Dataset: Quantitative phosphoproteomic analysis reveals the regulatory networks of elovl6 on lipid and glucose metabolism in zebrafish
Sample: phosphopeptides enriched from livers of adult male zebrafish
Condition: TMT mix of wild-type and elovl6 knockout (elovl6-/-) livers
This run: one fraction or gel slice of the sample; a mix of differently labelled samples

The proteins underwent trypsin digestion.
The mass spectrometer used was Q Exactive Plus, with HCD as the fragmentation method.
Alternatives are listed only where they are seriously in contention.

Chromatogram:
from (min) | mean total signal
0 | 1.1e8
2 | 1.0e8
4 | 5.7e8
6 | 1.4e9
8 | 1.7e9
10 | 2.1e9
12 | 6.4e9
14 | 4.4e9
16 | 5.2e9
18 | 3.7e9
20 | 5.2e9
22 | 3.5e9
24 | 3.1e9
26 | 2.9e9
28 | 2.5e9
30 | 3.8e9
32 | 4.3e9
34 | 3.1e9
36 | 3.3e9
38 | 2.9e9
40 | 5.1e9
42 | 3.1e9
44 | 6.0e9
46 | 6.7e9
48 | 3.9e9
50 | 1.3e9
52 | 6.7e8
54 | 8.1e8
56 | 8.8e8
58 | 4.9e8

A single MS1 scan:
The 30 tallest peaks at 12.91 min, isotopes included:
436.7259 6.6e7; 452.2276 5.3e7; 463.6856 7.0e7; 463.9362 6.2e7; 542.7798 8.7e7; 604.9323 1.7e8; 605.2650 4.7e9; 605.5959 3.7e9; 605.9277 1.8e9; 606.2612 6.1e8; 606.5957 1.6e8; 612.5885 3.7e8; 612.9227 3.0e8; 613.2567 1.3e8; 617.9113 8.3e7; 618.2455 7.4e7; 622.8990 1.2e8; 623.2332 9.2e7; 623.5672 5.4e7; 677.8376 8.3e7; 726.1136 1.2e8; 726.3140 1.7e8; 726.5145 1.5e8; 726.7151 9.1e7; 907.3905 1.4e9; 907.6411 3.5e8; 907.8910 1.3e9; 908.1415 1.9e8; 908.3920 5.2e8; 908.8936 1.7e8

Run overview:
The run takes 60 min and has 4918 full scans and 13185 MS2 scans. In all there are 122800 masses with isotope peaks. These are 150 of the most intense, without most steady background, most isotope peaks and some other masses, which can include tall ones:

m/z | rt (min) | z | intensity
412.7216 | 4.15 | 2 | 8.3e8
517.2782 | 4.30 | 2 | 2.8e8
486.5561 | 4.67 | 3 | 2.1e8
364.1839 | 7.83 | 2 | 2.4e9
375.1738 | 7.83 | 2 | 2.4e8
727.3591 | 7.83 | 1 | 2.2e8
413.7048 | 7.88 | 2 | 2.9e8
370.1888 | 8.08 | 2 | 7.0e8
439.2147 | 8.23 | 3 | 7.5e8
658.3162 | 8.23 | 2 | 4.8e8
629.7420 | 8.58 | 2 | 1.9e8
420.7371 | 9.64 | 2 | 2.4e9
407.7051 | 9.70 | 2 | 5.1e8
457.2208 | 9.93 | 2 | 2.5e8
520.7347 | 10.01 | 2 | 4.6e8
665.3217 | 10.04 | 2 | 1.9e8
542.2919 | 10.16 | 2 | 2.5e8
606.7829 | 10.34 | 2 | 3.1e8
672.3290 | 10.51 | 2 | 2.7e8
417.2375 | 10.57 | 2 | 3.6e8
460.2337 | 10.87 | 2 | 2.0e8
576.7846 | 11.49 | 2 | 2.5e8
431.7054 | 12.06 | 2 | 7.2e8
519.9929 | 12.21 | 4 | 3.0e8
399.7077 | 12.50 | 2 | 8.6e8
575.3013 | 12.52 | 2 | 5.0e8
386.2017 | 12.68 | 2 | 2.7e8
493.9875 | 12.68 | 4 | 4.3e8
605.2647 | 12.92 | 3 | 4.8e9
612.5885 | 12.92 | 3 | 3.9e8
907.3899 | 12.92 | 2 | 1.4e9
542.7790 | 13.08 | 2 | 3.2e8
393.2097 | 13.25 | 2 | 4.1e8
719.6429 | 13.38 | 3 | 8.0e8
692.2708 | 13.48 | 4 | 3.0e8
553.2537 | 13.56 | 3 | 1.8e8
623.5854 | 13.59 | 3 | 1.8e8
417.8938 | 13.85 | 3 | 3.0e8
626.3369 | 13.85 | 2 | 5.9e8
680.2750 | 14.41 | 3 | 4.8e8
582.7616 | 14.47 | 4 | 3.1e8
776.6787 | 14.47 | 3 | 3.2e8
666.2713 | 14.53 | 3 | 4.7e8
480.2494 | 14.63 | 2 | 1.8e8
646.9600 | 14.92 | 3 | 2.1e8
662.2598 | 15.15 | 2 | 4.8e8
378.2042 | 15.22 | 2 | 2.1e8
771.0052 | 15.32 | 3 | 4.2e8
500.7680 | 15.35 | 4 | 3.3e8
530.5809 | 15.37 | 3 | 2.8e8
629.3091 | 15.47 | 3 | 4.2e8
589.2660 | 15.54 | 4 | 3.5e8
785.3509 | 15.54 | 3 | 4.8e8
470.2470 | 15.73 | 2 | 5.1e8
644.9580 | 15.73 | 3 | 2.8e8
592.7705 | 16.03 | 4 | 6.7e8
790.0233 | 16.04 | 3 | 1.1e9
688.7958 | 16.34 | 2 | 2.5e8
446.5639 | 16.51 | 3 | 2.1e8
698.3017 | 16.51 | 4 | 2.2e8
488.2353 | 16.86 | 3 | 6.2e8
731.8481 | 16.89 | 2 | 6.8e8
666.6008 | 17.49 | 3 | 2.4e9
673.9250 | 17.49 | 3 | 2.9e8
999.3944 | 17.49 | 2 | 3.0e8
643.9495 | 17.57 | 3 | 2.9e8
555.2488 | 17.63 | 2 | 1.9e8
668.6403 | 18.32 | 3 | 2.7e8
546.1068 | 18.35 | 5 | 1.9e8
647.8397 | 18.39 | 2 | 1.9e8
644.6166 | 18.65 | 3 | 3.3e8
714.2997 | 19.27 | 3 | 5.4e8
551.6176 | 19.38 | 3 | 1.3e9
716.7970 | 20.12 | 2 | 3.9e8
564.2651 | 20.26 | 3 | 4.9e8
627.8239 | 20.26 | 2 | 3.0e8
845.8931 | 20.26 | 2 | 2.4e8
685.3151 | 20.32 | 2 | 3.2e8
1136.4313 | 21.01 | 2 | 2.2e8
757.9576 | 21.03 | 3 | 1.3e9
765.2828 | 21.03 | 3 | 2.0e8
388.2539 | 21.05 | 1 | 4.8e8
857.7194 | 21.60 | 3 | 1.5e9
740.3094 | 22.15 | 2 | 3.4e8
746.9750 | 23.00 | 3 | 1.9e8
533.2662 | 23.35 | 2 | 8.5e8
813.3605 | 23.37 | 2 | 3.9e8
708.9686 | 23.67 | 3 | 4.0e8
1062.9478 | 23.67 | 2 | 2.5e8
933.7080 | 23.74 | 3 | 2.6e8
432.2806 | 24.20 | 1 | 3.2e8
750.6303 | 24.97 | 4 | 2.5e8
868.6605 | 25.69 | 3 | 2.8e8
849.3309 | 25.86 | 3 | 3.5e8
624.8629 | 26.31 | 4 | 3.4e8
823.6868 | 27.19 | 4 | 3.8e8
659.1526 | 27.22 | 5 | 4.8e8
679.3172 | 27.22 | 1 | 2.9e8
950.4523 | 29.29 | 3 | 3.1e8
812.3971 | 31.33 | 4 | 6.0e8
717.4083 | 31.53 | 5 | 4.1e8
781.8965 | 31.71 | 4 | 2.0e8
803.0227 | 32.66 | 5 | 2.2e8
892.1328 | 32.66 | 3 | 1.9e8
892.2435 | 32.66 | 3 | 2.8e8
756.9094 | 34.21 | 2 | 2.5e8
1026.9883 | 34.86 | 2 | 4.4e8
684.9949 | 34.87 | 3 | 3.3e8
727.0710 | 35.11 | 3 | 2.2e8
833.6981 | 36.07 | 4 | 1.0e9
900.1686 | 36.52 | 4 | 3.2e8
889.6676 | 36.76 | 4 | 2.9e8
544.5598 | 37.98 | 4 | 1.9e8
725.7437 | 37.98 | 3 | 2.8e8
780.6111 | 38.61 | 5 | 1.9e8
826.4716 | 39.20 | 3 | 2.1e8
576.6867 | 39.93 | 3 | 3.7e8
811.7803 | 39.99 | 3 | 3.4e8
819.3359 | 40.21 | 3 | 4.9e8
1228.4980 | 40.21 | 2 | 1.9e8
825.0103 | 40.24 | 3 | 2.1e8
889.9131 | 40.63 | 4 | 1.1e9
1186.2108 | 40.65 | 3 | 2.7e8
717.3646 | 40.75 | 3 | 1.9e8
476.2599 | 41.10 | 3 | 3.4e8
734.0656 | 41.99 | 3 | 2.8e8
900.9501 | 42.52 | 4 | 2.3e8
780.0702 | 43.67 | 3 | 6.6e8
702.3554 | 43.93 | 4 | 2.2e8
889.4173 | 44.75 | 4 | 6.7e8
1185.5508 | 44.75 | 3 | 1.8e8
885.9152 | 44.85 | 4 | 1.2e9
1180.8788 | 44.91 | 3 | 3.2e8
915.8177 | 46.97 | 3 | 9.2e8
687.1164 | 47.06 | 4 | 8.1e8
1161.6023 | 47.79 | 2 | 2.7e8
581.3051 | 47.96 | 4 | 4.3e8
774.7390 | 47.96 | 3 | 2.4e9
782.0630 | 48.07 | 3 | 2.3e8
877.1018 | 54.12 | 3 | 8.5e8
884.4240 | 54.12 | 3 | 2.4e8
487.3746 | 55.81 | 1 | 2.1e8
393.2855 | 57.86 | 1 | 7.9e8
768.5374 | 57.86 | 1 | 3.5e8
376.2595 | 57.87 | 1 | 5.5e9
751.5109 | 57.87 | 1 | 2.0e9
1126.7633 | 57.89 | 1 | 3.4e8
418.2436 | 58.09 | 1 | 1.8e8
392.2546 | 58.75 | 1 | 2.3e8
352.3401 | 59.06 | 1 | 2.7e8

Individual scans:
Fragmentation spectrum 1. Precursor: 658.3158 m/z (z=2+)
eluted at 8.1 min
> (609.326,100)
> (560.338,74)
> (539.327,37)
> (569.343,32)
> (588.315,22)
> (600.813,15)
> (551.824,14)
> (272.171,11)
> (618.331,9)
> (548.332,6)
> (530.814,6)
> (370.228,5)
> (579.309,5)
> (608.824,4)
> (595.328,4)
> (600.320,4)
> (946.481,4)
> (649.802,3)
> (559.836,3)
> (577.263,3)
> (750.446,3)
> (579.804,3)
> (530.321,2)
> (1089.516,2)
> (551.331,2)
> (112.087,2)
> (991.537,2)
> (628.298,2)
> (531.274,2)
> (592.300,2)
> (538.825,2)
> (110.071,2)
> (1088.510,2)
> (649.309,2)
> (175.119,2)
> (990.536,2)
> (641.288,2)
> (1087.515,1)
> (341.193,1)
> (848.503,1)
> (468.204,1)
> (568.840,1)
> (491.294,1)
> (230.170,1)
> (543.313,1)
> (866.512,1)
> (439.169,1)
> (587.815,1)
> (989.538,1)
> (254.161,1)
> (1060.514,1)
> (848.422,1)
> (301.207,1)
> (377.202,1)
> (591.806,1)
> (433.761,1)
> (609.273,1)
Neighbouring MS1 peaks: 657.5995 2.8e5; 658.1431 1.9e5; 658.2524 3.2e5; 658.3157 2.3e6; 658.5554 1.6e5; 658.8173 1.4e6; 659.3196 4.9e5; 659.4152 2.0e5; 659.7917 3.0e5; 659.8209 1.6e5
Candidates, best first:
1) [TMT6plex]-AS[Phospho]PRRS[Phospho]PR, 0.99
Peak labels:
mz,ion
609.326,parent-H3PO4 2+
272.171,y2
370.228,b2-H3PO4
946.481,b6-H3PO4
649.802,parent-NH3 2+
577.263,y4-H2O
750.446,y6-H3PO4
112.087,Imm-R-NH3
649.309,parent-H2O 2+
175.119,y1
341.193,y3-H3PO4
468.204,b2
230.170,cleaved tag
439.169,y3
254.161,y2-H2O
848.422,y6
301.207,b1

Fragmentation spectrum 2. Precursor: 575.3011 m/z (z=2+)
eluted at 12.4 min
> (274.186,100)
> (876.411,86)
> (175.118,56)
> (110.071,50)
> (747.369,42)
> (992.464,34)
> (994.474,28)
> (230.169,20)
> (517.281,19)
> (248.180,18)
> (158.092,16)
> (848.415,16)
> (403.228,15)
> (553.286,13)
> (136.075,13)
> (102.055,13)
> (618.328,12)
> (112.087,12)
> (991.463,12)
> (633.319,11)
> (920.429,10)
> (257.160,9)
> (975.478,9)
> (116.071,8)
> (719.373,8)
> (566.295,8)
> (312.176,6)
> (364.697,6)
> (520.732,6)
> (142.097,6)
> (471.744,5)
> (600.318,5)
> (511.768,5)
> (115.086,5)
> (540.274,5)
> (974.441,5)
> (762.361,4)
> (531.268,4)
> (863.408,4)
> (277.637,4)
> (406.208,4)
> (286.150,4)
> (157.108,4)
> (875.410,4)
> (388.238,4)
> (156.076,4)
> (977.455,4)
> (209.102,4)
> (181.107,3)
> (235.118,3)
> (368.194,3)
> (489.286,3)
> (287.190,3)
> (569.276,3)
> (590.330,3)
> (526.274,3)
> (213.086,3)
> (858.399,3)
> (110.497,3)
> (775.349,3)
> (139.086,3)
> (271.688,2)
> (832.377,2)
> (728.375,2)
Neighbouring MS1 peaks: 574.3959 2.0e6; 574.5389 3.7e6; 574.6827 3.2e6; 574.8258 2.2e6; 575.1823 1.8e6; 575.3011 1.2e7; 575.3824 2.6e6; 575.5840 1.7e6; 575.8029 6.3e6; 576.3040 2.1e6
Candidates, best first:
1) [TMT6plex]-GTETEEVR, 0.99
Peak labels:
mz,ion
274.186,y2
876.411,b6
175.118,y1
747.369,b5
230.169,cleaved tag
517.281,b3
158.092,y1-NH3
848.415,a6
403.228,y3
102.055,Imm-E
618.328,b4
112.087,Imm-R-NH3
633.319,y5
257.160,y2-NH3
975.478,b7
719.373,a5
566.295,parent-H2O 2+
600.318,b4-H2O
762.361,y6
863.408,y7
157.108,y1-H2O
388.238,b2
489.286,a3
287.190,b1
590.330,a4
858.399,b6-H2O

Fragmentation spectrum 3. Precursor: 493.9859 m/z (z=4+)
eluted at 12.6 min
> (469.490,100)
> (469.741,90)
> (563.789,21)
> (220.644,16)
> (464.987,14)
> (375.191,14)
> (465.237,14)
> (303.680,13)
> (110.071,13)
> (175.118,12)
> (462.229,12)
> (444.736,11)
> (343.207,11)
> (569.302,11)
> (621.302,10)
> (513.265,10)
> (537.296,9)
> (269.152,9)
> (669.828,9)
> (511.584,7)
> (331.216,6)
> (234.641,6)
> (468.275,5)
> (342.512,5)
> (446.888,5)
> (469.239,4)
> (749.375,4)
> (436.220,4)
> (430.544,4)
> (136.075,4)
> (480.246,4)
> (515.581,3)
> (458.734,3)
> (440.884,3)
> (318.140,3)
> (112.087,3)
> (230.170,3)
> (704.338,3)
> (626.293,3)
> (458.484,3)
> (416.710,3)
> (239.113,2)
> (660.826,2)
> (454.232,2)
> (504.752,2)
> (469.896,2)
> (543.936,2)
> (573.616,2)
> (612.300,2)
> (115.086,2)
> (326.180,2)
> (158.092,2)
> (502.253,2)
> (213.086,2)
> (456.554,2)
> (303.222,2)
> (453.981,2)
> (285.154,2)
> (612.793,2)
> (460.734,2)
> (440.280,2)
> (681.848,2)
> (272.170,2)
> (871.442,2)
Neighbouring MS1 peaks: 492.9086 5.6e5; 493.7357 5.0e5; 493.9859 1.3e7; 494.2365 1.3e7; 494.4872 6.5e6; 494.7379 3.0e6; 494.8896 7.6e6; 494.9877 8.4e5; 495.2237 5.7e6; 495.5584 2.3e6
Candidates, best first:
1) [TMT6plex]-THS[Phospho]PDTHYRPEPAR, 0.99
Peak labels:
mz,ion
469.490,parent-H3PO4 4+
469.741,parent-H3PO4 4+ 13C
563.789,y9 2+
375.191,b5-H3PO4 2+
110.071,Imm-H
175.118,y1
444.736,y7 2+
343.207,y3
569.302,y5
621.302,y10 2+
513.265,y8 2+
537.296,b3-H3PO4
269.152,b3-H3PO4 2+
669.828,y11 2+
331.216,b1
234.641,b2 2+
468.275,b2
342.512,y8 3+
446.888,y11 3+
749.375,b5-H3PO4
436.220,y7-NH3 2+
136.075,Imm-Y
318.140,b3 2+
112.087,Imm-R-NH3
230.170,cleaved tag
704.338,y12-H3PO4 2+
239.113,int TH
660.826,y11-H2O 2+
504.752,y8-NH3 2+
612.300,y10-H2O 2+
326.180,y3-NH3
158.092,y1-NH3
213.086,int PD
303.222,a1
285.154,y5 2+
612.793,y10-NH3 2+
440.280,a2
871.442,y7-NH3

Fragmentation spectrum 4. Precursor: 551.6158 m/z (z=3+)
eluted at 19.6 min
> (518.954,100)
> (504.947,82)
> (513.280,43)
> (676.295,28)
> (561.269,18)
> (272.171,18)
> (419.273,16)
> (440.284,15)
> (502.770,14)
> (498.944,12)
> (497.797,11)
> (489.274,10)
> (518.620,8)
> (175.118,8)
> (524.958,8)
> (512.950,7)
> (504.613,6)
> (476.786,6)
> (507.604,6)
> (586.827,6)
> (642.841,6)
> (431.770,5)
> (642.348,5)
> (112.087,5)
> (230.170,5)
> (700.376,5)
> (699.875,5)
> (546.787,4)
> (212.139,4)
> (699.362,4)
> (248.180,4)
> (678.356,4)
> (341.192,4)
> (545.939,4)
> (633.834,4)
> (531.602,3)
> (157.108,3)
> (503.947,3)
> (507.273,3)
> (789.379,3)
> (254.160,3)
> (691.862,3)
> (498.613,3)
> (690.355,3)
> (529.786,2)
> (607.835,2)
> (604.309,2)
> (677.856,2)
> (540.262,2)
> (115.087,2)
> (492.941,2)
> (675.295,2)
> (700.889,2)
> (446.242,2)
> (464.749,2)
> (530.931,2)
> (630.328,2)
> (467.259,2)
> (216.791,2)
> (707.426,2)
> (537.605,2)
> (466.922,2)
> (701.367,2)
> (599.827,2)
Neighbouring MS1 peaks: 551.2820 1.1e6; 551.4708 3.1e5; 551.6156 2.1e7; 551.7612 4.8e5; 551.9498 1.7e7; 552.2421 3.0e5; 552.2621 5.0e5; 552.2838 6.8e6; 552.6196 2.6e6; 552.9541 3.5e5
Candidates, best first:
1) [TMT6plex]-SEDDILRRS[Phospho]PR, 0.99
Peak labels:
mz,ion
518.954,parent-H3PO4 3+
676.295,b4
561.269,b3
272.171,y2
440.284,y7-H3PO4 2+
497.797,y8-H3PO4 2+
489.274,y7 2+
175.118,y1
642.348,b9-H3PO4 2+
112.087,Imm-R-NH3
230.170,cleaved tag
546.787,y8 2+
341.192,y3-H3PO4
545.939,parent-NH3 3+
157.108,y1-H2O
789.379,b5
254.160,y2-H2O
529.786,b7 2+
607.835,b8 2+
446.242,b2

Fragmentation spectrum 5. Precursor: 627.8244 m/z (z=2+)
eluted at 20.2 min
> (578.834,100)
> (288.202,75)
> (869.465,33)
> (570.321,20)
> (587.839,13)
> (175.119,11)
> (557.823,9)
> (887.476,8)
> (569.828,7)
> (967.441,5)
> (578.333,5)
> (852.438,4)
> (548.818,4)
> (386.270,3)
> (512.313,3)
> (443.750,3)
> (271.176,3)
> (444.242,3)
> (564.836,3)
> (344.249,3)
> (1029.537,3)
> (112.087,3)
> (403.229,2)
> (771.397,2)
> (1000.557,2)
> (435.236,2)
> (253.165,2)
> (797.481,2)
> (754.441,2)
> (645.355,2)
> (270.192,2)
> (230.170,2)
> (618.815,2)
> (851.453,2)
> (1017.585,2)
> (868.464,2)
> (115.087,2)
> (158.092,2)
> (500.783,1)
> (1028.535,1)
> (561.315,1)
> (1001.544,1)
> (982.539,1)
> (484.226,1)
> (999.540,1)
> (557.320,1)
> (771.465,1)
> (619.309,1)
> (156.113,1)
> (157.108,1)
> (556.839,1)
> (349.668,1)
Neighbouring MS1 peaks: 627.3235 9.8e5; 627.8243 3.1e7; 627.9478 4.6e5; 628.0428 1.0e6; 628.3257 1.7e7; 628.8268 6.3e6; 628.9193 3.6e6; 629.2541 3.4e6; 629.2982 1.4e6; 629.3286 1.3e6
Candidates, best first:
1) [TMT6plex]-RGS[Phospho]LEDLR, 0.99
Peak labels:
mz,ion
578.834,parent-H3PO4 2+
288.202,y2
869.465,b6-H3PO4
175.119,y1
967.441,b6
386.270,b1
512.313,b3-H3PO4
271.176,y2-NH3
112.087,Imm-R-NH3
403.229,y3
771.397,y7-H3PO4
435.236,b6-H3PO4 2+
754.441,b5-H3PO4
645.355,y5
270.192,y2-H2O
230.170,cleaved tag
618.815,parent-H2O 2+
158.092,y1-NH3
484.226,b6 2+
619.309,parent-NH3 2+
157.108,y1-H2O

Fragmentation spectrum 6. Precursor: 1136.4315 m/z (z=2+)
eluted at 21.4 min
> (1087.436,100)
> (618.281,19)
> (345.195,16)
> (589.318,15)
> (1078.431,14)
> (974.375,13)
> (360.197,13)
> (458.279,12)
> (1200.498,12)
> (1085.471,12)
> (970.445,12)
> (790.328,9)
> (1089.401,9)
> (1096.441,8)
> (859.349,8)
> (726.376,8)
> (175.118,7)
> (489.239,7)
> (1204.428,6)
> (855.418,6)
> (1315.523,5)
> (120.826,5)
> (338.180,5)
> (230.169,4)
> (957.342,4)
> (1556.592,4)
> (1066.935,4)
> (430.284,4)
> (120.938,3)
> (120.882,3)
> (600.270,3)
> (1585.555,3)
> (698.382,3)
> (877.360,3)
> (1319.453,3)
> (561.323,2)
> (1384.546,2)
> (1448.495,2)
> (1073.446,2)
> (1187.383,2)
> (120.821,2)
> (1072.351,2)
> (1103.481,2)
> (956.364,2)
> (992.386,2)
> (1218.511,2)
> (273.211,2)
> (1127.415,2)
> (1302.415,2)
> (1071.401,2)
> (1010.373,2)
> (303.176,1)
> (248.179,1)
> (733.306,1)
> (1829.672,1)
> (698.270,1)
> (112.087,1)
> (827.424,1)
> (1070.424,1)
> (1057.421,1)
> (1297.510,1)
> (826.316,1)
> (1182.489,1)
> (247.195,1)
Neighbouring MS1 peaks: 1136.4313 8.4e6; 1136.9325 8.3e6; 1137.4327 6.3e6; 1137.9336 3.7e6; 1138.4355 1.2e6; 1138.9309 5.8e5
Candidates, best first:
1) [TMT6plex]-DLMHEDDDDS[Phospho]GDEEGQR, 0.99
Peak labels:
mz,ion
1087.436,parent-H3PO4 2+
618.281,y5
345.195,b1
589.318,b3
974.375,y9-H3PO4
360.197,y3
458.279,b2
1200.498,b8
1085.471,b7
970.445,b6
790.328,y7
1089.401,y10-H3PO4
859.349,y8-H3PO4
726.376,b4
175.118,y1
489.239,y4
1204.428,y11-H3PO4
855.418,b5
1315.523,b9
230.169,cleaved tag
1556.592,b12-H3PO4
430.284,a2
600.270,y5-H2O
1585.555,y14-H3PO4
698.382,a4
1319.453,y12-H3PO4
561.323,a3
1384.546,b10-H3PO4
1448.495,y13-H3PO4
1187.383,y10
1072.351,y9
1127.415,parent-H2O 2+
1302.415,y11
303.176,y2
733.306,y6
1829.672,y16-H3PO4
112.087,Imm-R-NH3
827.424,a5
1297.510,b9-H2O
1182.489,b8-H2O

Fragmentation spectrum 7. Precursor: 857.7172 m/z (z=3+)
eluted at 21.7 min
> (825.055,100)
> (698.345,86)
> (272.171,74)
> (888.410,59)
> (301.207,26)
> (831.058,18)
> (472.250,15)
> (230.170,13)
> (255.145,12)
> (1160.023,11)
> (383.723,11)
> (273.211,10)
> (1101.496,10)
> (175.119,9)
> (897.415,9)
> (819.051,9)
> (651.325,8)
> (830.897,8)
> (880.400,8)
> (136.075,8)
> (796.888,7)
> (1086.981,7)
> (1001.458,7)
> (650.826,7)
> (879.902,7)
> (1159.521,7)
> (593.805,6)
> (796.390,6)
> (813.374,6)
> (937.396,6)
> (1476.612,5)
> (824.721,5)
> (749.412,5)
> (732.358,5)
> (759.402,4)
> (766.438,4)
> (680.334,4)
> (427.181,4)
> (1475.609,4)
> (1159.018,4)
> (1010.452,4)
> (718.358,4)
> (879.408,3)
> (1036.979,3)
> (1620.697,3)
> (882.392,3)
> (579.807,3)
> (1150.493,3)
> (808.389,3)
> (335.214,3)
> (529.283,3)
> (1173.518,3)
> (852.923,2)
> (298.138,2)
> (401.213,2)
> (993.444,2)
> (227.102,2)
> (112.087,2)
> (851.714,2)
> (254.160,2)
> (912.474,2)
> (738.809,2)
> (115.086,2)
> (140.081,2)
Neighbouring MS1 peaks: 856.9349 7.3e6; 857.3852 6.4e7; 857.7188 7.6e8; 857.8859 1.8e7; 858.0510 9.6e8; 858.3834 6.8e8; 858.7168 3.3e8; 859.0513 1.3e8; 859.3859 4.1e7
Candidates, best first:
1) [TMT6plex]-APPRDYQENYQS[Phospho]DPEAEPR, 0.99
Peak labels:
mz,ion
825.055,parent-H3PO4 3+
698.345,y6
272.171,y2
888.410,b13-H3PO4 2+
301.207,b1
472.250,y4
230.170,cleaved tag
255.145,y2-NH3
383.723,b5 2+
273.211,a1
1101.496,b17-H3PO4 2+
175.119,y1
651.325,b9 2+ 13C
830.897,b12-H3PO4 2+
136.075,Imm-Y
796.888,b11 2+ 13C
1086.981,y18-H3PO4 2+
1001.458,b15-H3PO4 2+
650.826,b9 2+
593.805,b8 2+
796.390,b11 2+
813.374,y7
937.396,b13 2+
749.412,b5-NH3
732.358,b10 2+
766.438,b5
680.334,y6-H2O
427.181,int PEAE
1010.452,y9-H3PO4
1036.979,b16-H3PO4 2+
882.392,y8-H3PO4
1150.493,b17 2+
529.283,b7 2+
1173.518,y10-H3PO4
298.138,int PEA
401.213,y3
227.102,int PE
112.087,Imm-R-NH3
851.714,parent-H2O 3+
254.160,y2-H2O
912.474,b6-NH3

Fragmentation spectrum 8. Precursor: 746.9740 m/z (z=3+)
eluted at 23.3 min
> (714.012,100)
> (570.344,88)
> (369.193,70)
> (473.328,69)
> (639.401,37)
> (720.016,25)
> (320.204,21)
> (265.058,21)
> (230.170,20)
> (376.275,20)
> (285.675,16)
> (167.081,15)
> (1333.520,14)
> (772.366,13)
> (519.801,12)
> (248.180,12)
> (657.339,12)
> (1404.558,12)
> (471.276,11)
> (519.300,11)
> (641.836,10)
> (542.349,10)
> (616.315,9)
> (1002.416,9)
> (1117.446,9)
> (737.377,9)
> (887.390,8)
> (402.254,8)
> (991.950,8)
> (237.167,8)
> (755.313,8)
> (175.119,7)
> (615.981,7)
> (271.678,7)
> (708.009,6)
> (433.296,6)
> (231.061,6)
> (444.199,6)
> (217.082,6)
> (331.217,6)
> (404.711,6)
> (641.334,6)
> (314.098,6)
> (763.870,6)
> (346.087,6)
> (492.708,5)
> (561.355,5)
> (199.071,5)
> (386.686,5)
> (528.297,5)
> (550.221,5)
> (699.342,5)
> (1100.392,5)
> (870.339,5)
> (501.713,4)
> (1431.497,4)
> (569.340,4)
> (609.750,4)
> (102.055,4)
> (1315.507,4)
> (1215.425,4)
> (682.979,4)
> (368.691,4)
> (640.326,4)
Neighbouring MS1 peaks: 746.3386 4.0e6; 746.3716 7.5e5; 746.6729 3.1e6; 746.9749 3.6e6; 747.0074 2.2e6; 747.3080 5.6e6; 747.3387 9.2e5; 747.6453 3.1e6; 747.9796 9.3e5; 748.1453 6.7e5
Candidates, best first:
1) [TMT6plex]-TAS[Phospho]GEDDDDTDAPS[Phospho]PK[TMT6plex], 0.99
Peak labels:
mz,ion
369.193,y4 2+
473.328,y2
639.401,y4-H3PO4
320.204,y4-H3PO4 2+
265.058,int PS[Phospho]
230.170,cleaved tag
376.275,y1
1333.520,b11-H3PO4
772.366,b6-H3PO4
657.339,b5-H3PO4
1404.558,b12-H3PO4
471.276,b3-H3PO4
542.349,y3-H3PO4
1002.416,b8-H3PO4
1117.446,b9-H3PO4
737.377,y4
887.390,b7-H3PO4
402.254,b2
237.167,y2 2+
755.313,b5
271.678,y3-H3PO4 2+
231.061,int DD
217.082,int DT
331.217,b1
404.711,y5 2+
346.087,int DDD
199.071,int DT-H2O
528.297,b4-H3PO4
1100.392,b8
870.339,b6
1431.497,b11
102.055,Imm-E
1215.425,b9
640.326,y3

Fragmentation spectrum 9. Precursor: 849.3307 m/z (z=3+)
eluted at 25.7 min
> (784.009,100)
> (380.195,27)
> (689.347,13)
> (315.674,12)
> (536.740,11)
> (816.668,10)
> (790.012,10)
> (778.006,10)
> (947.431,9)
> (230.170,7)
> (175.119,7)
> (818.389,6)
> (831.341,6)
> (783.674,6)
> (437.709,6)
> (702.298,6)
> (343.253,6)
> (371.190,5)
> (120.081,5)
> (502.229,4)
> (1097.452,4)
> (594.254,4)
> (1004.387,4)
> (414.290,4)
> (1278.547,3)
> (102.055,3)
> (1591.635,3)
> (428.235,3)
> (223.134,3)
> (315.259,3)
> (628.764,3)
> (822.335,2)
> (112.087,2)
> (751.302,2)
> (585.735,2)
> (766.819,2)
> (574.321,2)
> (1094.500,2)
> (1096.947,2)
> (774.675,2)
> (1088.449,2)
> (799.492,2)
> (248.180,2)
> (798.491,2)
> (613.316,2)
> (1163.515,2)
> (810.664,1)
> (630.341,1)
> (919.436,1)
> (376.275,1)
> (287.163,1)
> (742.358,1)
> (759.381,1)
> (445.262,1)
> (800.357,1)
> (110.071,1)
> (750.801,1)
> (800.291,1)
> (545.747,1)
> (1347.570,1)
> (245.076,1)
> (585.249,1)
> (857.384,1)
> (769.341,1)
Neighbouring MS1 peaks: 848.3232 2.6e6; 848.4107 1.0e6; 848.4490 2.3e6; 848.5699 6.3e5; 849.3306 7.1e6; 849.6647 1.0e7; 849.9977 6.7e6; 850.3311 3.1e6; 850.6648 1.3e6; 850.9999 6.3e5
Candidates, best first:
1) [TMT6plex]-IAC[Carbamidomethyl]DEEFS[Phospho]DS[Phospho]EDEGQGGRR, 0.99
Peak labels:
mz,ion
380.195,y7 2+
689.347,b4
315.674,y6 2+
536.740,y10-H3PO4 2+
816.668,parent-H3PO4 3+
947.431,b6
230.170,cleaved tag
175.119,y1
818.389,b5
437.709,y8 2+
343.253,b1
371.190,y7-H2O 2+
120.081,Imm-F
502.229,y9 2+
594.254,y11-H3PO4 2+
414.290,b2
1278.547,b9-H3PO4
102.055,Imm-E
428.235,y4-NH3
223.134,y4 2+
315.259,a1
112.087,Imm-R-NH3
574.321,b3
1094.500,b7
613.316,y6-NH3
1163.515,b8-H3PO4
630.341,y6
919.436,a6
287.163,y5 2+
742.358,y7-NH3
759.381,y7
445.262,y4
245.076,int DE
857.384,y8-NH3

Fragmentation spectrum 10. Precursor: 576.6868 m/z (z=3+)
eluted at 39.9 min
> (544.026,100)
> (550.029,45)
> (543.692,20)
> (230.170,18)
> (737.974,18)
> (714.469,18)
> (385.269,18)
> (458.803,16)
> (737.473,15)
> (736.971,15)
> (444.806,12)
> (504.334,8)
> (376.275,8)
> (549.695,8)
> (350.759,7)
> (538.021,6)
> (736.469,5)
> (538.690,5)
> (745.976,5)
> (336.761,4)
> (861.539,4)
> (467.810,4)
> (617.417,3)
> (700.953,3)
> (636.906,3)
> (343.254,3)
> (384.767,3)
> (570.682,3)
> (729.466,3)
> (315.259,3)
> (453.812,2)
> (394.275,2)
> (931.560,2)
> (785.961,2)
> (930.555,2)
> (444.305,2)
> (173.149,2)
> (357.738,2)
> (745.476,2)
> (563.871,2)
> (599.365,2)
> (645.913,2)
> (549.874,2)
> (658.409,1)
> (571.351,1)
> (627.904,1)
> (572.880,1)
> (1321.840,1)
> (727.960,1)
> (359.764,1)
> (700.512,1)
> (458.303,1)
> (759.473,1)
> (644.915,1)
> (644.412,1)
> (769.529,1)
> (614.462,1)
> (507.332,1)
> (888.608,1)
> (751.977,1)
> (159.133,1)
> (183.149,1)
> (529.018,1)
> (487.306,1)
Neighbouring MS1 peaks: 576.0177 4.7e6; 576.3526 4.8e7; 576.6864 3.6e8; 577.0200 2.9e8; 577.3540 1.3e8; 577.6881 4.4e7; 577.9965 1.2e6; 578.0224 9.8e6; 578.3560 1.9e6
Candidates, best first:
1) [TMT6plex]-LK[TMT6plex]S[Phospho]FPLQK[TMT6plex], 0.99
Peak labels:
mz,ion
544.026,parent-H3PO4 3+
230.170,cleaved tag
714.469,y4
385.269,b3-H3PO4 2+
458.803,b4-H3PO4 2+
504.334,y2
376.275,y1
350.759,b2 2+
861.539,y5
617.417,y3
343.254,b1
570.682,parent-H2O 3+
315.259,a1
931.560,y6-H3PO4 13C
930.555,y6-H3PO4
357.738,y4 2+
563.871,b6-H3PO4 2+
627.904,b7-H3PO4 2+
700.512,b2
644.915,y7-H3PO4 2+ 13C
644.412,y7-H3PO4 2+
769.529,b3-H3PO4
507.332,b5-H3PO4 2+
487.306,y2-NH3

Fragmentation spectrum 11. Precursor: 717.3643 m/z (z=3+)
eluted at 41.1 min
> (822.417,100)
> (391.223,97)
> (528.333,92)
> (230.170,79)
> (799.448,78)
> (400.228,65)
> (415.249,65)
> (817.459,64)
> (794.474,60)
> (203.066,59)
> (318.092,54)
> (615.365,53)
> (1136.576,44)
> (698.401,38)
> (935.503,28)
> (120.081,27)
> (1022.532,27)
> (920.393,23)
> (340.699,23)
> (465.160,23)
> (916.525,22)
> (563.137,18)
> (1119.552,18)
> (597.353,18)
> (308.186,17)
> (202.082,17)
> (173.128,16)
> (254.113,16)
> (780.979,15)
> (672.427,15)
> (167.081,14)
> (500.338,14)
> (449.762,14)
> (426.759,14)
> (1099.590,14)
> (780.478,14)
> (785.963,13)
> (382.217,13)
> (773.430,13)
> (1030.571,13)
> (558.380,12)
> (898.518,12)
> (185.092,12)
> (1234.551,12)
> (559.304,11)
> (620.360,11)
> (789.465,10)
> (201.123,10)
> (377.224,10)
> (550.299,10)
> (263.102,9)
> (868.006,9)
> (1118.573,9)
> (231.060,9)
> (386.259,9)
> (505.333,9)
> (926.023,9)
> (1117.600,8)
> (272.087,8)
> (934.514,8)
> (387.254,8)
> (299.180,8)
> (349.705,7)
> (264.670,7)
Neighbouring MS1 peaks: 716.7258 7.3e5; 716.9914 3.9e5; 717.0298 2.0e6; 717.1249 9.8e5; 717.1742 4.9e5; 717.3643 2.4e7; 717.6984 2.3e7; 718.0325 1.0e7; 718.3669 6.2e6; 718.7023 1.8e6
Candidates, best first:
1) [TMT6plex]-GGAISTTVNSIK[TMT6plex]FDS[Phospho]D, 0.99
Peak labels:
mz,ion
822.417,y5-H3PO4
528.333,b4
230.170,cleaved tag
799.448,b7-H2O
415.249,b3
817.459,b7
794.474,b12 2+
203.066,y2-H3PO4
318.092,y3-H3PO4
615.365,b5
1136.576,y8-H3PO4
698.401,b6-H2O
935.503,y6-H3PO4
120.081,Imm-F
1022.532,y7-H3PO4
920.393,y5
465.160,y4-H3PO4
916.525,b8
563.137,y4
597.353,b5-H2O
202.082,int NS
173.128,int IS-CO
672.427,int NSIK[TMT6plex]
500.338,a4
1099.590,b10-H2O
785.963,b12-NH3 2+
1030.571,b9
558.380,int SIK[TMT6plex]
898.518,b8-H2O
1234.551,y8
620.360,int K[TMT6plex]FD
789.465,a7
201.123,int IS
263.102,int FD
868.006,b13 2+
505.333,int K[TMT6plex]F
1117.600,b10
387.254,a3

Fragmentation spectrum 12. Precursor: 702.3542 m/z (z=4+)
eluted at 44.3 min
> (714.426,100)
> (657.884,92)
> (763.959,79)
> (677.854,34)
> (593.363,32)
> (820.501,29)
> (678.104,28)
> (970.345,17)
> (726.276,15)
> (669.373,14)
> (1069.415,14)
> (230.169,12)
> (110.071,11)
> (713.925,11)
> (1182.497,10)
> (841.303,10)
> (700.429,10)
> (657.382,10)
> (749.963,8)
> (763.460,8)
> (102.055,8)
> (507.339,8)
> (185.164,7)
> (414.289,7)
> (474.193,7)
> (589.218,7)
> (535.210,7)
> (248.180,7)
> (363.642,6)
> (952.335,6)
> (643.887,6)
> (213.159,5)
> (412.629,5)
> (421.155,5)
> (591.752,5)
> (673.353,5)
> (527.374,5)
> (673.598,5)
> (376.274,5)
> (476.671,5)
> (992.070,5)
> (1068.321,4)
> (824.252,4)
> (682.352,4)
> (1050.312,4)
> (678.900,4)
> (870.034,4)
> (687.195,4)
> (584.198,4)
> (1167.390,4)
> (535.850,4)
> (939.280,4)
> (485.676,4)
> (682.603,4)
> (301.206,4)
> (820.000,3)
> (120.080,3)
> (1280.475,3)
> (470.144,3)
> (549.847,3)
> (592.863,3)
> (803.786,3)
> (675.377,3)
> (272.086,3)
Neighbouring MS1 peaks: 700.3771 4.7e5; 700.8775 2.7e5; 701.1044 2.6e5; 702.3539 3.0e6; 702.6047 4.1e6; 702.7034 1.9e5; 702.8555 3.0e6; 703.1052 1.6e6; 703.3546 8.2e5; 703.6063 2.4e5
Candidates, best first:
1) [TMT6plex]-ALLEK[TMT6plex]GDELVLVEDHDRDS[Phospho]D, 0.99
Peak labels:
mz,ion
714.426,b9 2+
657.884,b8 2+
763.959,b10 2+
677.854,parent-H3PO4 4+
593.363,b7 2+
820.501,b11 2+
678.104,parent-H3PO4 4+ 13C
970.345,y8-H3PO4
726.276,y6-H3PO4
1069.415,y9-H3PO4
230.169,cleaved tag
110.071,Imm-H
1182.497,y10-H3PO4
841.303,y7-H3PO4
102.055,Imm-E
507.339,b5 2+
185.164,int LV-CO
414.289,b2
474.193,y4-H3PO4
589.218,y5-H3PO4
535.210,y9-H3PO4 2+
363.642,y6-H3PO4 2+
213.159,int LV
412.629,y6 2+
421.155,y7-H3PO4 2+
591.752,y10-H3PO4 2+
527.374,b3
992.070,b14 2+
1068.321,y8
824.252,y6
1050.312,y8-H2O
870.034,b12 2+
687.195,y5
584.198,y9 2+
1167.390,y9
535.850,b6 2+
939.280,y7
485.676,y8-H3PO4 2+
301.206,b1
1280.475,y10
470.144,y7 2+

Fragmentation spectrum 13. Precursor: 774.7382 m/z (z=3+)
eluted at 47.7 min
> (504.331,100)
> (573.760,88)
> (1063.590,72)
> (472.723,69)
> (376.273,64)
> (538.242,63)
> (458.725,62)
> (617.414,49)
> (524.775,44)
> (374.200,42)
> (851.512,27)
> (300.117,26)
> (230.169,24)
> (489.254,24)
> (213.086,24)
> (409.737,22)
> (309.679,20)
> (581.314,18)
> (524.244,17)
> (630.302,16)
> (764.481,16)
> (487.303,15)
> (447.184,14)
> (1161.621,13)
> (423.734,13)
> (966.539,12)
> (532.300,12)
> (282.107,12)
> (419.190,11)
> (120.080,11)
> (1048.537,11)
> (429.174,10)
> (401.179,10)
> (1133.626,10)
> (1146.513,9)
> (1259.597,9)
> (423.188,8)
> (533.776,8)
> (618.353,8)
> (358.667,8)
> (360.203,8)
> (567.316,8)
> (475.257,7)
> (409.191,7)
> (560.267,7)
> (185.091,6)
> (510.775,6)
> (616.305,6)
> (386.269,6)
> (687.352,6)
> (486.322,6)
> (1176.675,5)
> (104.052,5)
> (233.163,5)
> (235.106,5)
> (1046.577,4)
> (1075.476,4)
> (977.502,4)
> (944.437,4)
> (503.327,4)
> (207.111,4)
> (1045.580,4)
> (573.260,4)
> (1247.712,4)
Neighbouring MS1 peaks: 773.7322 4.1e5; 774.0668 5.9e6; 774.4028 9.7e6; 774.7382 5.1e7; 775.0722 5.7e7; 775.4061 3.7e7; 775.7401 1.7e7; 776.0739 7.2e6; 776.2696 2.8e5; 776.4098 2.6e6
Candidates, best first:
1) [TMT6plex]-RYS[Phospho]EVMALPDSFIQK[TMT6plex], 0.99
Peak labels:
mz,ion
504.331,y2
573.760,b7 2+
1063.590,y7
472.723,b5 2+
376.273,y1
538.242,b6 2+
617.414,y3
524.775,b7-H3PO4 2+
374.200,b4-H3PO4 2+
851.512,y5
300.117,int PDS
230.169,cleaved tag
489.254,b6-H3PO4 2+
213.086,int PD
309.679,b3-H3PO4 2+
581.314,b8-H3PO4 2+
630.302,b8 2+
764.481,y4
487.303,y2-NH3
447.184,int PDSF
1161.621,b8-H3PO4
423.734,b5-H3PO4 2+
966.539,y6
532.300,y7 2+
282.107,int PDS-H2O
120.080,Imm-F
1048.537,b7-H3PO4
1146.513,b7
1259.597,b8
423.188,b4 2+
618.353,b3-H3PO4
358.667,b3 2+
475.257,y6-NH3 2+
560.267,int PDSFI
185.091,int PD-CO
386.269,b1
687.352,b10-H3PO4 2+
486.322,y2-H2O
1176.675,y8
104.052,Imm-M
235.106,int SF
1046.577,y7-H2O 13C
1075.476,b6
977.502,b6-H3PO4
944.437,b5
207.111,int SF-CO
1045.580,y7-H2O
1247.712,y9

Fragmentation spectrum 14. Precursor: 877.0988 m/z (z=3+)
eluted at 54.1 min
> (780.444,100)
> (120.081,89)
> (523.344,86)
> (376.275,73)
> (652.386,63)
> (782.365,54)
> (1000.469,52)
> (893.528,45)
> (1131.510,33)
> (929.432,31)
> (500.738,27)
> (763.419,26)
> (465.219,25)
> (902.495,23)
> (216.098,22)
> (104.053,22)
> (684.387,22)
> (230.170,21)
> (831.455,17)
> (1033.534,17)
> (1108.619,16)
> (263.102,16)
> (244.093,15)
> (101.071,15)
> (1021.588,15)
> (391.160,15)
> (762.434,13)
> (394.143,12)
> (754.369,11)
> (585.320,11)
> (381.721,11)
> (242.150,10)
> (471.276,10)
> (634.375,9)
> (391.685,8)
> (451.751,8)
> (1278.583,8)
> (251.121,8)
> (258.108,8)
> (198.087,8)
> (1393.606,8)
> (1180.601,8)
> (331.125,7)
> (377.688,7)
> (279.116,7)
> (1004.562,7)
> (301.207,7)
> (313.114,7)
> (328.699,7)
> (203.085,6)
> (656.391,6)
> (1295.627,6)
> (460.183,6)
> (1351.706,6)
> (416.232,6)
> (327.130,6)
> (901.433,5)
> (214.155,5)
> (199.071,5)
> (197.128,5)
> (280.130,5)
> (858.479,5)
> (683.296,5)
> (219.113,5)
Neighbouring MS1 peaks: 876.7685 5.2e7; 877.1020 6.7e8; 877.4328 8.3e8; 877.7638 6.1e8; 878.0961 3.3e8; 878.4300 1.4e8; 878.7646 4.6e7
Candidates, best first:
1) [TMT6plex]-ATS[Phospho]NVFAMFDQSQIQEFK[TMT6plex], 0.70
2) [TMT6plex]-AT[Phospho]SNVFAMFDQSQIQEFK[TMT6plex], 0.30
These differ only in where the modification sits.
Peak labels for the leading candidate:
mz,ion
780.444,y4
120.081,Imm-F
523.344,y2
376.275,y1
652.386,y3
782.365,b5
1000.469,b7
893.528,y5
1131.510,b8
929.432,b6
763.419,y4-NH3
902.495,b7-H3PO4
216.098,int QS
104.053,Imm-M
684.387,b5-H3PO4
230.170,cleaved tag
831.455,b6-H3PO4
1033.534,b8-H3PO4
1108.619,y7
263.102,int FD
244.093,int DQ
101.071,Imm-Q
1021.588,y6
391.160,int FDQ
762.434,y4-H2O
394.143,int MFD
754.369,a5
585.320,b4-H3PO4
381.721,y4-H2O 2+
242.150,int QI
471.276,b3-H3PO4
634.375,y3-H2O
1278.583,b9
251.121,int MF-CO
258.108,int QE
198.087,int QS-H2O
1393.606,b10
1180.601,b9-H3PO4
331.125,int DQS
279.116,int MF
1004.562,y6-NH3
301.207,b1
313.114,int DQS-H2O
203.085,int AM
1295.627,b10-H3PO4
1351.706,y9
901.433,a6
214.155,int QI-CO
683.296,b4
219.113,int FA

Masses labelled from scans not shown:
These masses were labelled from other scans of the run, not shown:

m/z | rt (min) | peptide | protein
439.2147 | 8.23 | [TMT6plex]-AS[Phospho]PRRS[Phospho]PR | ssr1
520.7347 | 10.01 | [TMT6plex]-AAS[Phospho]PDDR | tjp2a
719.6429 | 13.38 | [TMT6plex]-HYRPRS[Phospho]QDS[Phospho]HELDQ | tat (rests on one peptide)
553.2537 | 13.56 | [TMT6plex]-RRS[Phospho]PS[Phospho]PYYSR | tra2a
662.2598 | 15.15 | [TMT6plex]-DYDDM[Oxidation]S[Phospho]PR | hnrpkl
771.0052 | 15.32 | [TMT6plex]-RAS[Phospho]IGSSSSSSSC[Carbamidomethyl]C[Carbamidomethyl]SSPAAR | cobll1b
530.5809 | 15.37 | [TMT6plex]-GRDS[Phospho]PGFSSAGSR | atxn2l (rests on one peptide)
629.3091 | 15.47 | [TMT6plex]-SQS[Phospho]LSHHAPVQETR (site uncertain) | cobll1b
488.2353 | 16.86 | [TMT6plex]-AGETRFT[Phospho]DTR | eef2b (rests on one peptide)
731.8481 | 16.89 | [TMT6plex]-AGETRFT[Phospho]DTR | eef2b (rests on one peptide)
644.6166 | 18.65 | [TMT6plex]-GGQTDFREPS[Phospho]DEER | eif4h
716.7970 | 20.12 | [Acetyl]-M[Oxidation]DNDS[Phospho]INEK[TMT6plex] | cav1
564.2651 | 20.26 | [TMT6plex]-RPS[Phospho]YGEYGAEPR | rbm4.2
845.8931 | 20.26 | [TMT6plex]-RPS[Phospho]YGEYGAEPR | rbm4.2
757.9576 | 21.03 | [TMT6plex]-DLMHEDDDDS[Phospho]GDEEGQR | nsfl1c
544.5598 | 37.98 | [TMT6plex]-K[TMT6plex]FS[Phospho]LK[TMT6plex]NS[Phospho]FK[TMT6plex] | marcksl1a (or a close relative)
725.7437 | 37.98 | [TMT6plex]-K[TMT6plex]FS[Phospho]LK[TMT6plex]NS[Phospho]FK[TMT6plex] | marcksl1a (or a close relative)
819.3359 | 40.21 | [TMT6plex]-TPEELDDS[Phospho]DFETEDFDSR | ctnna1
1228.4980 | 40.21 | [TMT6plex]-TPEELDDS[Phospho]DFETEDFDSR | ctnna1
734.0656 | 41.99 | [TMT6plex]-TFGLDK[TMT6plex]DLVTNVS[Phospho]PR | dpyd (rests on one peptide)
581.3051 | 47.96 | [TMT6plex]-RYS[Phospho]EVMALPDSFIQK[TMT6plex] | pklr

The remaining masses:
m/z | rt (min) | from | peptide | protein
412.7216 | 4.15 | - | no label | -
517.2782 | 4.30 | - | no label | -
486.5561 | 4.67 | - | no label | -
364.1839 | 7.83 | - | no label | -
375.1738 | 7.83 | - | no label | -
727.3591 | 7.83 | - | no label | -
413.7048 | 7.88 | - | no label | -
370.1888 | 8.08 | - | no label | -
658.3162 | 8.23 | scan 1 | [TMT6plex]-AS[Phospho]PRRS[Phospho]PR | ssr1
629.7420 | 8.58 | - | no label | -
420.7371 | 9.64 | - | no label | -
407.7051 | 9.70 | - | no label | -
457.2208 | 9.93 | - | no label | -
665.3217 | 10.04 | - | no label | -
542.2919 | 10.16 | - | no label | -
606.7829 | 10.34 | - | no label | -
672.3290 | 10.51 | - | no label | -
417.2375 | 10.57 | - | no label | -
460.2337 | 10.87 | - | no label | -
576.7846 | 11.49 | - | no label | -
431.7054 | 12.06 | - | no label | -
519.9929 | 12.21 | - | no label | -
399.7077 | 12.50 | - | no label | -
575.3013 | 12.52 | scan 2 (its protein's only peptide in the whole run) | [TMT6plex]-GTETEEVR | eif4e1c (rests on one peptide)
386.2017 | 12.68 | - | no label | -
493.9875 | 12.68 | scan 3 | [TMT6plex]-THS[Phospho]PDTHYRPEPAR | tjp2a
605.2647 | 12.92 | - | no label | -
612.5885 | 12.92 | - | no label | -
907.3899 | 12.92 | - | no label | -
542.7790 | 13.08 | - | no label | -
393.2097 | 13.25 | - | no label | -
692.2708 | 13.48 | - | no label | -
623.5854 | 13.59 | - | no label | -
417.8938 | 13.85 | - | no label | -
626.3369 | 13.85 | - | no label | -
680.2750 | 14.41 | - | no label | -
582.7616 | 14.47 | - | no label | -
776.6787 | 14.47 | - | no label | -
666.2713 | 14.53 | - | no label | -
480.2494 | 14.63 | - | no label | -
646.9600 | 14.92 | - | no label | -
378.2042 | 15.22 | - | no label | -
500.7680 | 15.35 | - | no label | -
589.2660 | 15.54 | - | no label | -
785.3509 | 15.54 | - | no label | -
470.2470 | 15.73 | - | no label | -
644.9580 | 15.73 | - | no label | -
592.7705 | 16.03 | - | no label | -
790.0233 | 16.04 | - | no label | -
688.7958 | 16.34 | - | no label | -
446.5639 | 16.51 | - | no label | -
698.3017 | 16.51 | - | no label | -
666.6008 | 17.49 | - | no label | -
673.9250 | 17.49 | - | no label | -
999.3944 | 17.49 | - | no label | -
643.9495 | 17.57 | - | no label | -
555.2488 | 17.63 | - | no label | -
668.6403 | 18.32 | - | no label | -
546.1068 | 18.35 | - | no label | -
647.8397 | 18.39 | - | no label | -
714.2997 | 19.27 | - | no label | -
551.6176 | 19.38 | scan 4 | [TMT6plex]-SEDDILRRS[Phospho]PR | canx
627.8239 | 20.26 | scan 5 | [TMT6plex]-RGS[Phospho]LEDLR | lima1b
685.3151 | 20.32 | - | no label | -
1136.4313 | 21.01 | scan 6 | [TMT6plex]-DLMHEDDDDS[Phospho]GDEEGQR | nsfl1c
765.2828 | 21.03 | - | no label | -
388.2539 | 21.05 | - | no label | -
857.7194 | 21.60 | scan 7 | [TMT6plex]-APPRDYQENYQS[Phospho]DPEAEPR | ybx1
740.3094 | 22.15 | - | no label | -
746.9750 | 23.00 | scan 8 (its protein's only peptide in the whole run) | [TMT6plex]-TAS[Phospho]GEDDDDTDAPS[Phospho]PK[TMT6plex] | si:ch211-288g17.3 (rests on one peptide)
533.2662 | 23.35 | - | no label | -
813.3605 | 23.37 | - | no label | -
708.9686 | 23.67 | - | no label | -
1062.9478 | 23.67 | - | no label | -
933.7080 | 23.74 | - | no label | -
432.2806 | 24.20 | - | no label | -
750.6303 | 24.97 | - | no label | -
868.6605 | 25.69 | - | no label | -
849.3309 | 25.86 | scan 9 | [TMT6plex]-IAC[Carbamidomethyl]DEEFS[Phospho]DS[Phospho]EDEGQGGRR | hdac1
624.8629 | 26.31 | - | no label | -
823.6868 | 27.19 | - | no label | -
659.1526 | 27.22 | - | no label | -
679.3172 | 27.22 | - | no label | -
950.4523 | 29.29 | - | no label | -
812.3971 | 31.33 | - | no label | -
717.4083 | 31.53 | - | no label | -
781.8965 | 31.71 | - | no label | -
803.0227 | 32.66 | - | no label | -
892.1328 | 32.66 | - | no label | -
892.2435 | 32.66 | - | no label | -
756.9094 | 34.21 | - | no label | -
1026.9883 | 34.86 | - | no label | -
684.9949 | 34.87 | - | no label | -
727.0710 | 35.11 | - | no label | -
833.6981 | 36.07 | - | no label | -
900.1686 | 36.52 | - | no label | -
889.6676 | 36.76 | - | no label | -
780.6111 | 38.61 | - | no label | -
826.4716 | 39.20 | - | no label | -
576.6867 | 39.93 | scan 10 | [TMT6plex]-LK[TMT6plex]S[Phospho]FPLQK[TMT6plex] | si:ch211-152c8.5
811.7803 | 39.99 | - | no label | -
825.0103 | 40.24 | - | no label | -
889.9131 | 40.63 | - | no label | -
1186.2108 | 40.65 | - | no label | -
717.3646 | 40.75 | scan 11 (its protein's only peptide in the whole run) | [TMT6plex]-GGAISTTVNSIK[TMT6plex]FDS[Phospho]D | nolc1 (rests on one peptide)
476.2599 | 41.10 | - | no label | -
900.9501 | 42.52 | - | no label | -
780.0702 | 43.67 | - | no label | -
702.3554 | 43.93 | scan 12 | [TMT6plex]-ALLEK[TMT6plex]GDELVLVEDHDRDS[Phospho]D | cavin1b
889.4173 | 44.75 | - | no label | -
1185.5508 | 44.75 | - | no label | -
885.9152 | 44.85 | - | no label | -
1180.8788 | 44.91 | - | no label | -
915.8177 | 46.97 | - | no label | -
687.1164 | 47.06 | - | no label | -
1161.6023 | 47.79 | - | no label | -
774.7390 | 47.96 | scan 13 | [TMT6plex]-RYS[Phospho]EVMALPDSFIQK[TMT6plex] | pklr
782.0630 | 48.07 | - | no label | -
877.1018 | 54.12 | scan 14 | [TMT6plex]-ATS[Phospho]NVFAMFDQSQIQEFK[TMT6plex] (site uncertain) | myl9a
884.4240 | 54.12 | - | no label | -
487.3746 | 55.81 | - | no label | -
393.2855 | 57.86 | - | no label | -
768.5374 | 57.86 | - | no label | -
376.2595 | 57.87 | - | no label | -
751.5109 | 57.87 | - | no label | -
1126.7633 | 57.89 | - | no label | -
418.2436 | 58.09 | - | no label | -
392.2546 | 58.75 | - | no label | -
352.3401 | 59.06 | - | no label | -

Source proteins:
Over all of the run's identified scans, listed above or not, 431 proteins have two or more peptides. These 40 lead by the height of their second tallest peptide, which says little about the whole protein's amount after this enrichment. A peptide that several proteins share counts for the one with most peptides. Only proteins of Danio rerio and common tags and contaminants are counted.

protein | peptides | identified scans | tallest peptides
Tight junction protein ZO-2a isoform X1 (tjp2a, A0A8M3B637) | 17 | 28 | 4.6e8 4.3e8 9.7e7
Cordon-bleu protein-like 1b (cobll1b, A0A8M6Z2T6) | 13 | 26 | 4.2e8 4.2e8 5.3e7
MARCKS-related protein 1-A (marcksl1a, Q6PD99) (or a close relative) | 2 | 4 | 2.8e8 1.2e8
RNA binding motif protein 4.2 (rbm4.2, Q803F7) | 3 | 6 | 4.9e8 1.1e8 6.0e6
Heterogeneous nuclear ribonucleoprotein K, like isoform X1 (hnrpkl, A0AC58JIA3) | 2 | 3 | 4.8e8 1.0e8
Eukaryotic translation initiation factor 4 gamma 1-like isoform X1 (eif4g1b, A0AC58HE06) | 5 | 8 | 1.3e8 9.1e7 6.9e5
Y-box-binding protein 1 (ybx1, B5DE31) | 7 | 18 | 1.5e9 8.2e7 7.3e7
Uncharacterized protein isoform X1 (LOC100329848, A0AC58IZY6) | 4 | 9 | 1.6e8 6.7e7 2.9e6
Eukaryotic elongation factor 2 kinase (eef2k, E7F318) | 7 | 16 | 7.0e7 5.6e7 5.4e6
Caveolin (cav1, Q6YLH9) | 4 | 6 | 3.9e8 5.5e7 4.6e6
Uncharacterized protein isoform X1 (myl9a, A0AC58IJP4) | 3 | 22 | 8.5e8 5.3e7 1.1e6
Thyroid hormone receptor-associated protein 3b isoform X1 (thrap3b, A0AB32TCL0) | 11 | 18 | 9.8e7 5.0e7 3.9e7
Zinc finger CCCH domain-containing protein 18 (zc3h18, Q1LUE5) | 8 | 18 | 7.8e7 4.3e7 3.6e7
Uncharacterized protein lsp1a isoform X1 (lsp1a, A0A8M1RN68) | 6 | 9 | 1.4e8 4.3e7 2.5e7
Caldesmon 1a isoform X1 (cald1a, A0AC58J5D2) | 2 | 3 | 1.2e8 4.3e7
RNA-binding motif protein, X chromosome (rbmx, Q7ZWA3) | 5 | 12 | 1.1e8 3.6e7 1.5e7
Histone deacetylase 1 (hdac1, A0A2R8QIW0) | 2 | 11 | 3.5e8 3.4e7
Eukaryotic translation initiation factor 4 gamma 1a (eif4g1a, A1L1W1) | 7 | 16 | 5.8e7 3.3e7 2.8e7
Nucleolar protein 8 (nol8, A0A8M2BLC0) | 2 | 2 | 4.4e7 2.9e7
Ankyrin repeat and IBR domain-containing protein 1 (ankib1b, A0AB32TBI7) | 2 | 4 | 4.9e7 2.8e7
Programmed cell death protein 5 (pdcd5, Q7ZUZ4) | 2 | 3 | 2.7e7 2.7e7
RNA-binding motif protein 39b (rbm39b, Q58ER0) | 5 | 8 | 5.4e7 2.5e7 2.0e6
Bile salt export pump (abcb11b, A0A8M1RNN7) | 5 | 15 | 8.9e7 2.3e7 3.2e6
Pleckstrin homology domain-containing family A member 6 isoform X1 (plekha6, A0AC58GSS8) | 6 | 8 | 7.2e7 2.2e7 4.0e6
Prospero homeobox protein 1a isoform X1 (prox1a, A0AC58HM34) | 5 | 8 | 6.9e7 2.2e7 2.6e6
Pre-mRNA-splicing factor 38A (prpf38a, Q6DHU4) | 2 | 8 | 1.3e8 2.2e7
Tight junction protein ZO-2b isoform X1 (tjp2b, A0AB32U188) | 7 | 11 | 9.3e7 2.1e7 6.1e6
Coiled-coil domain-containing protein 50 isoform 1 (ccdc50a, A0AB13A9X1) | 3 | 6 | 3.6e7 2.0e7 0
Rho guanine nucleotide exchange factor 16 isoform X1 (arhgef16, A0A8M2BEQ4) | 2 | 3 | 5.1e7 2.0e7
ATPase MORC2 (morc2, Q68EG7) | 2 | 4 | 3.3e7 1.9e7
Lipolysis-stimulated lipoprotein receptor (lsr, A0A0R4IPT5) | 7 | 11 | 2.4e7 1.8e7 1.2e7
E3 ubiquitin-protein ligase HUWE1 (huwe1, A0A8M9Q812) | 4 | 8 | 1.2e8 1.8e7 0
Spectrin beta chain (sptbn2, A0AB32TRJ9) | 5 | 6 | 1.7e8 1.8e7 7.3e6
Inositol hexakisphosphate and diphosphoinositol-pentakisphosphate kinase (ppip5k1a, A0AB32TTL5) | 2 | 3 | 2.6e7 1.8e7
Mannosyl-oligosaccharide 1,2-alpha-mannosidase IA isoform X1 (LOC101882461, A0AC58HI94) | 2 | 3 | 2.4e7 1.8e7
Cold inducible RNA binding protein b isoform 3 (cirbpb, A0A8M1P6M4) | 7 | 10 | 8.5e7 1.7e7 1.7e7
BRISC and BRCA1-A complex member 1 (babam1, Q6AXK4) | 3 | 4 | 1.8e7 1.7e7 5.2e5
Exosome complex component RRP4 (exosc2, F8W3K6) | 2 | 2 | 2.1e7 1.7e7
Rho GTPase-activating protein 35 (arhgap35a, E7F8G5) | 3 | 5 | 2.4e7 1.6e7 0
Protein RCC2 homolog (rcc2, Q6NYE2) | 2 | 4 | 1.7e7 1.6e7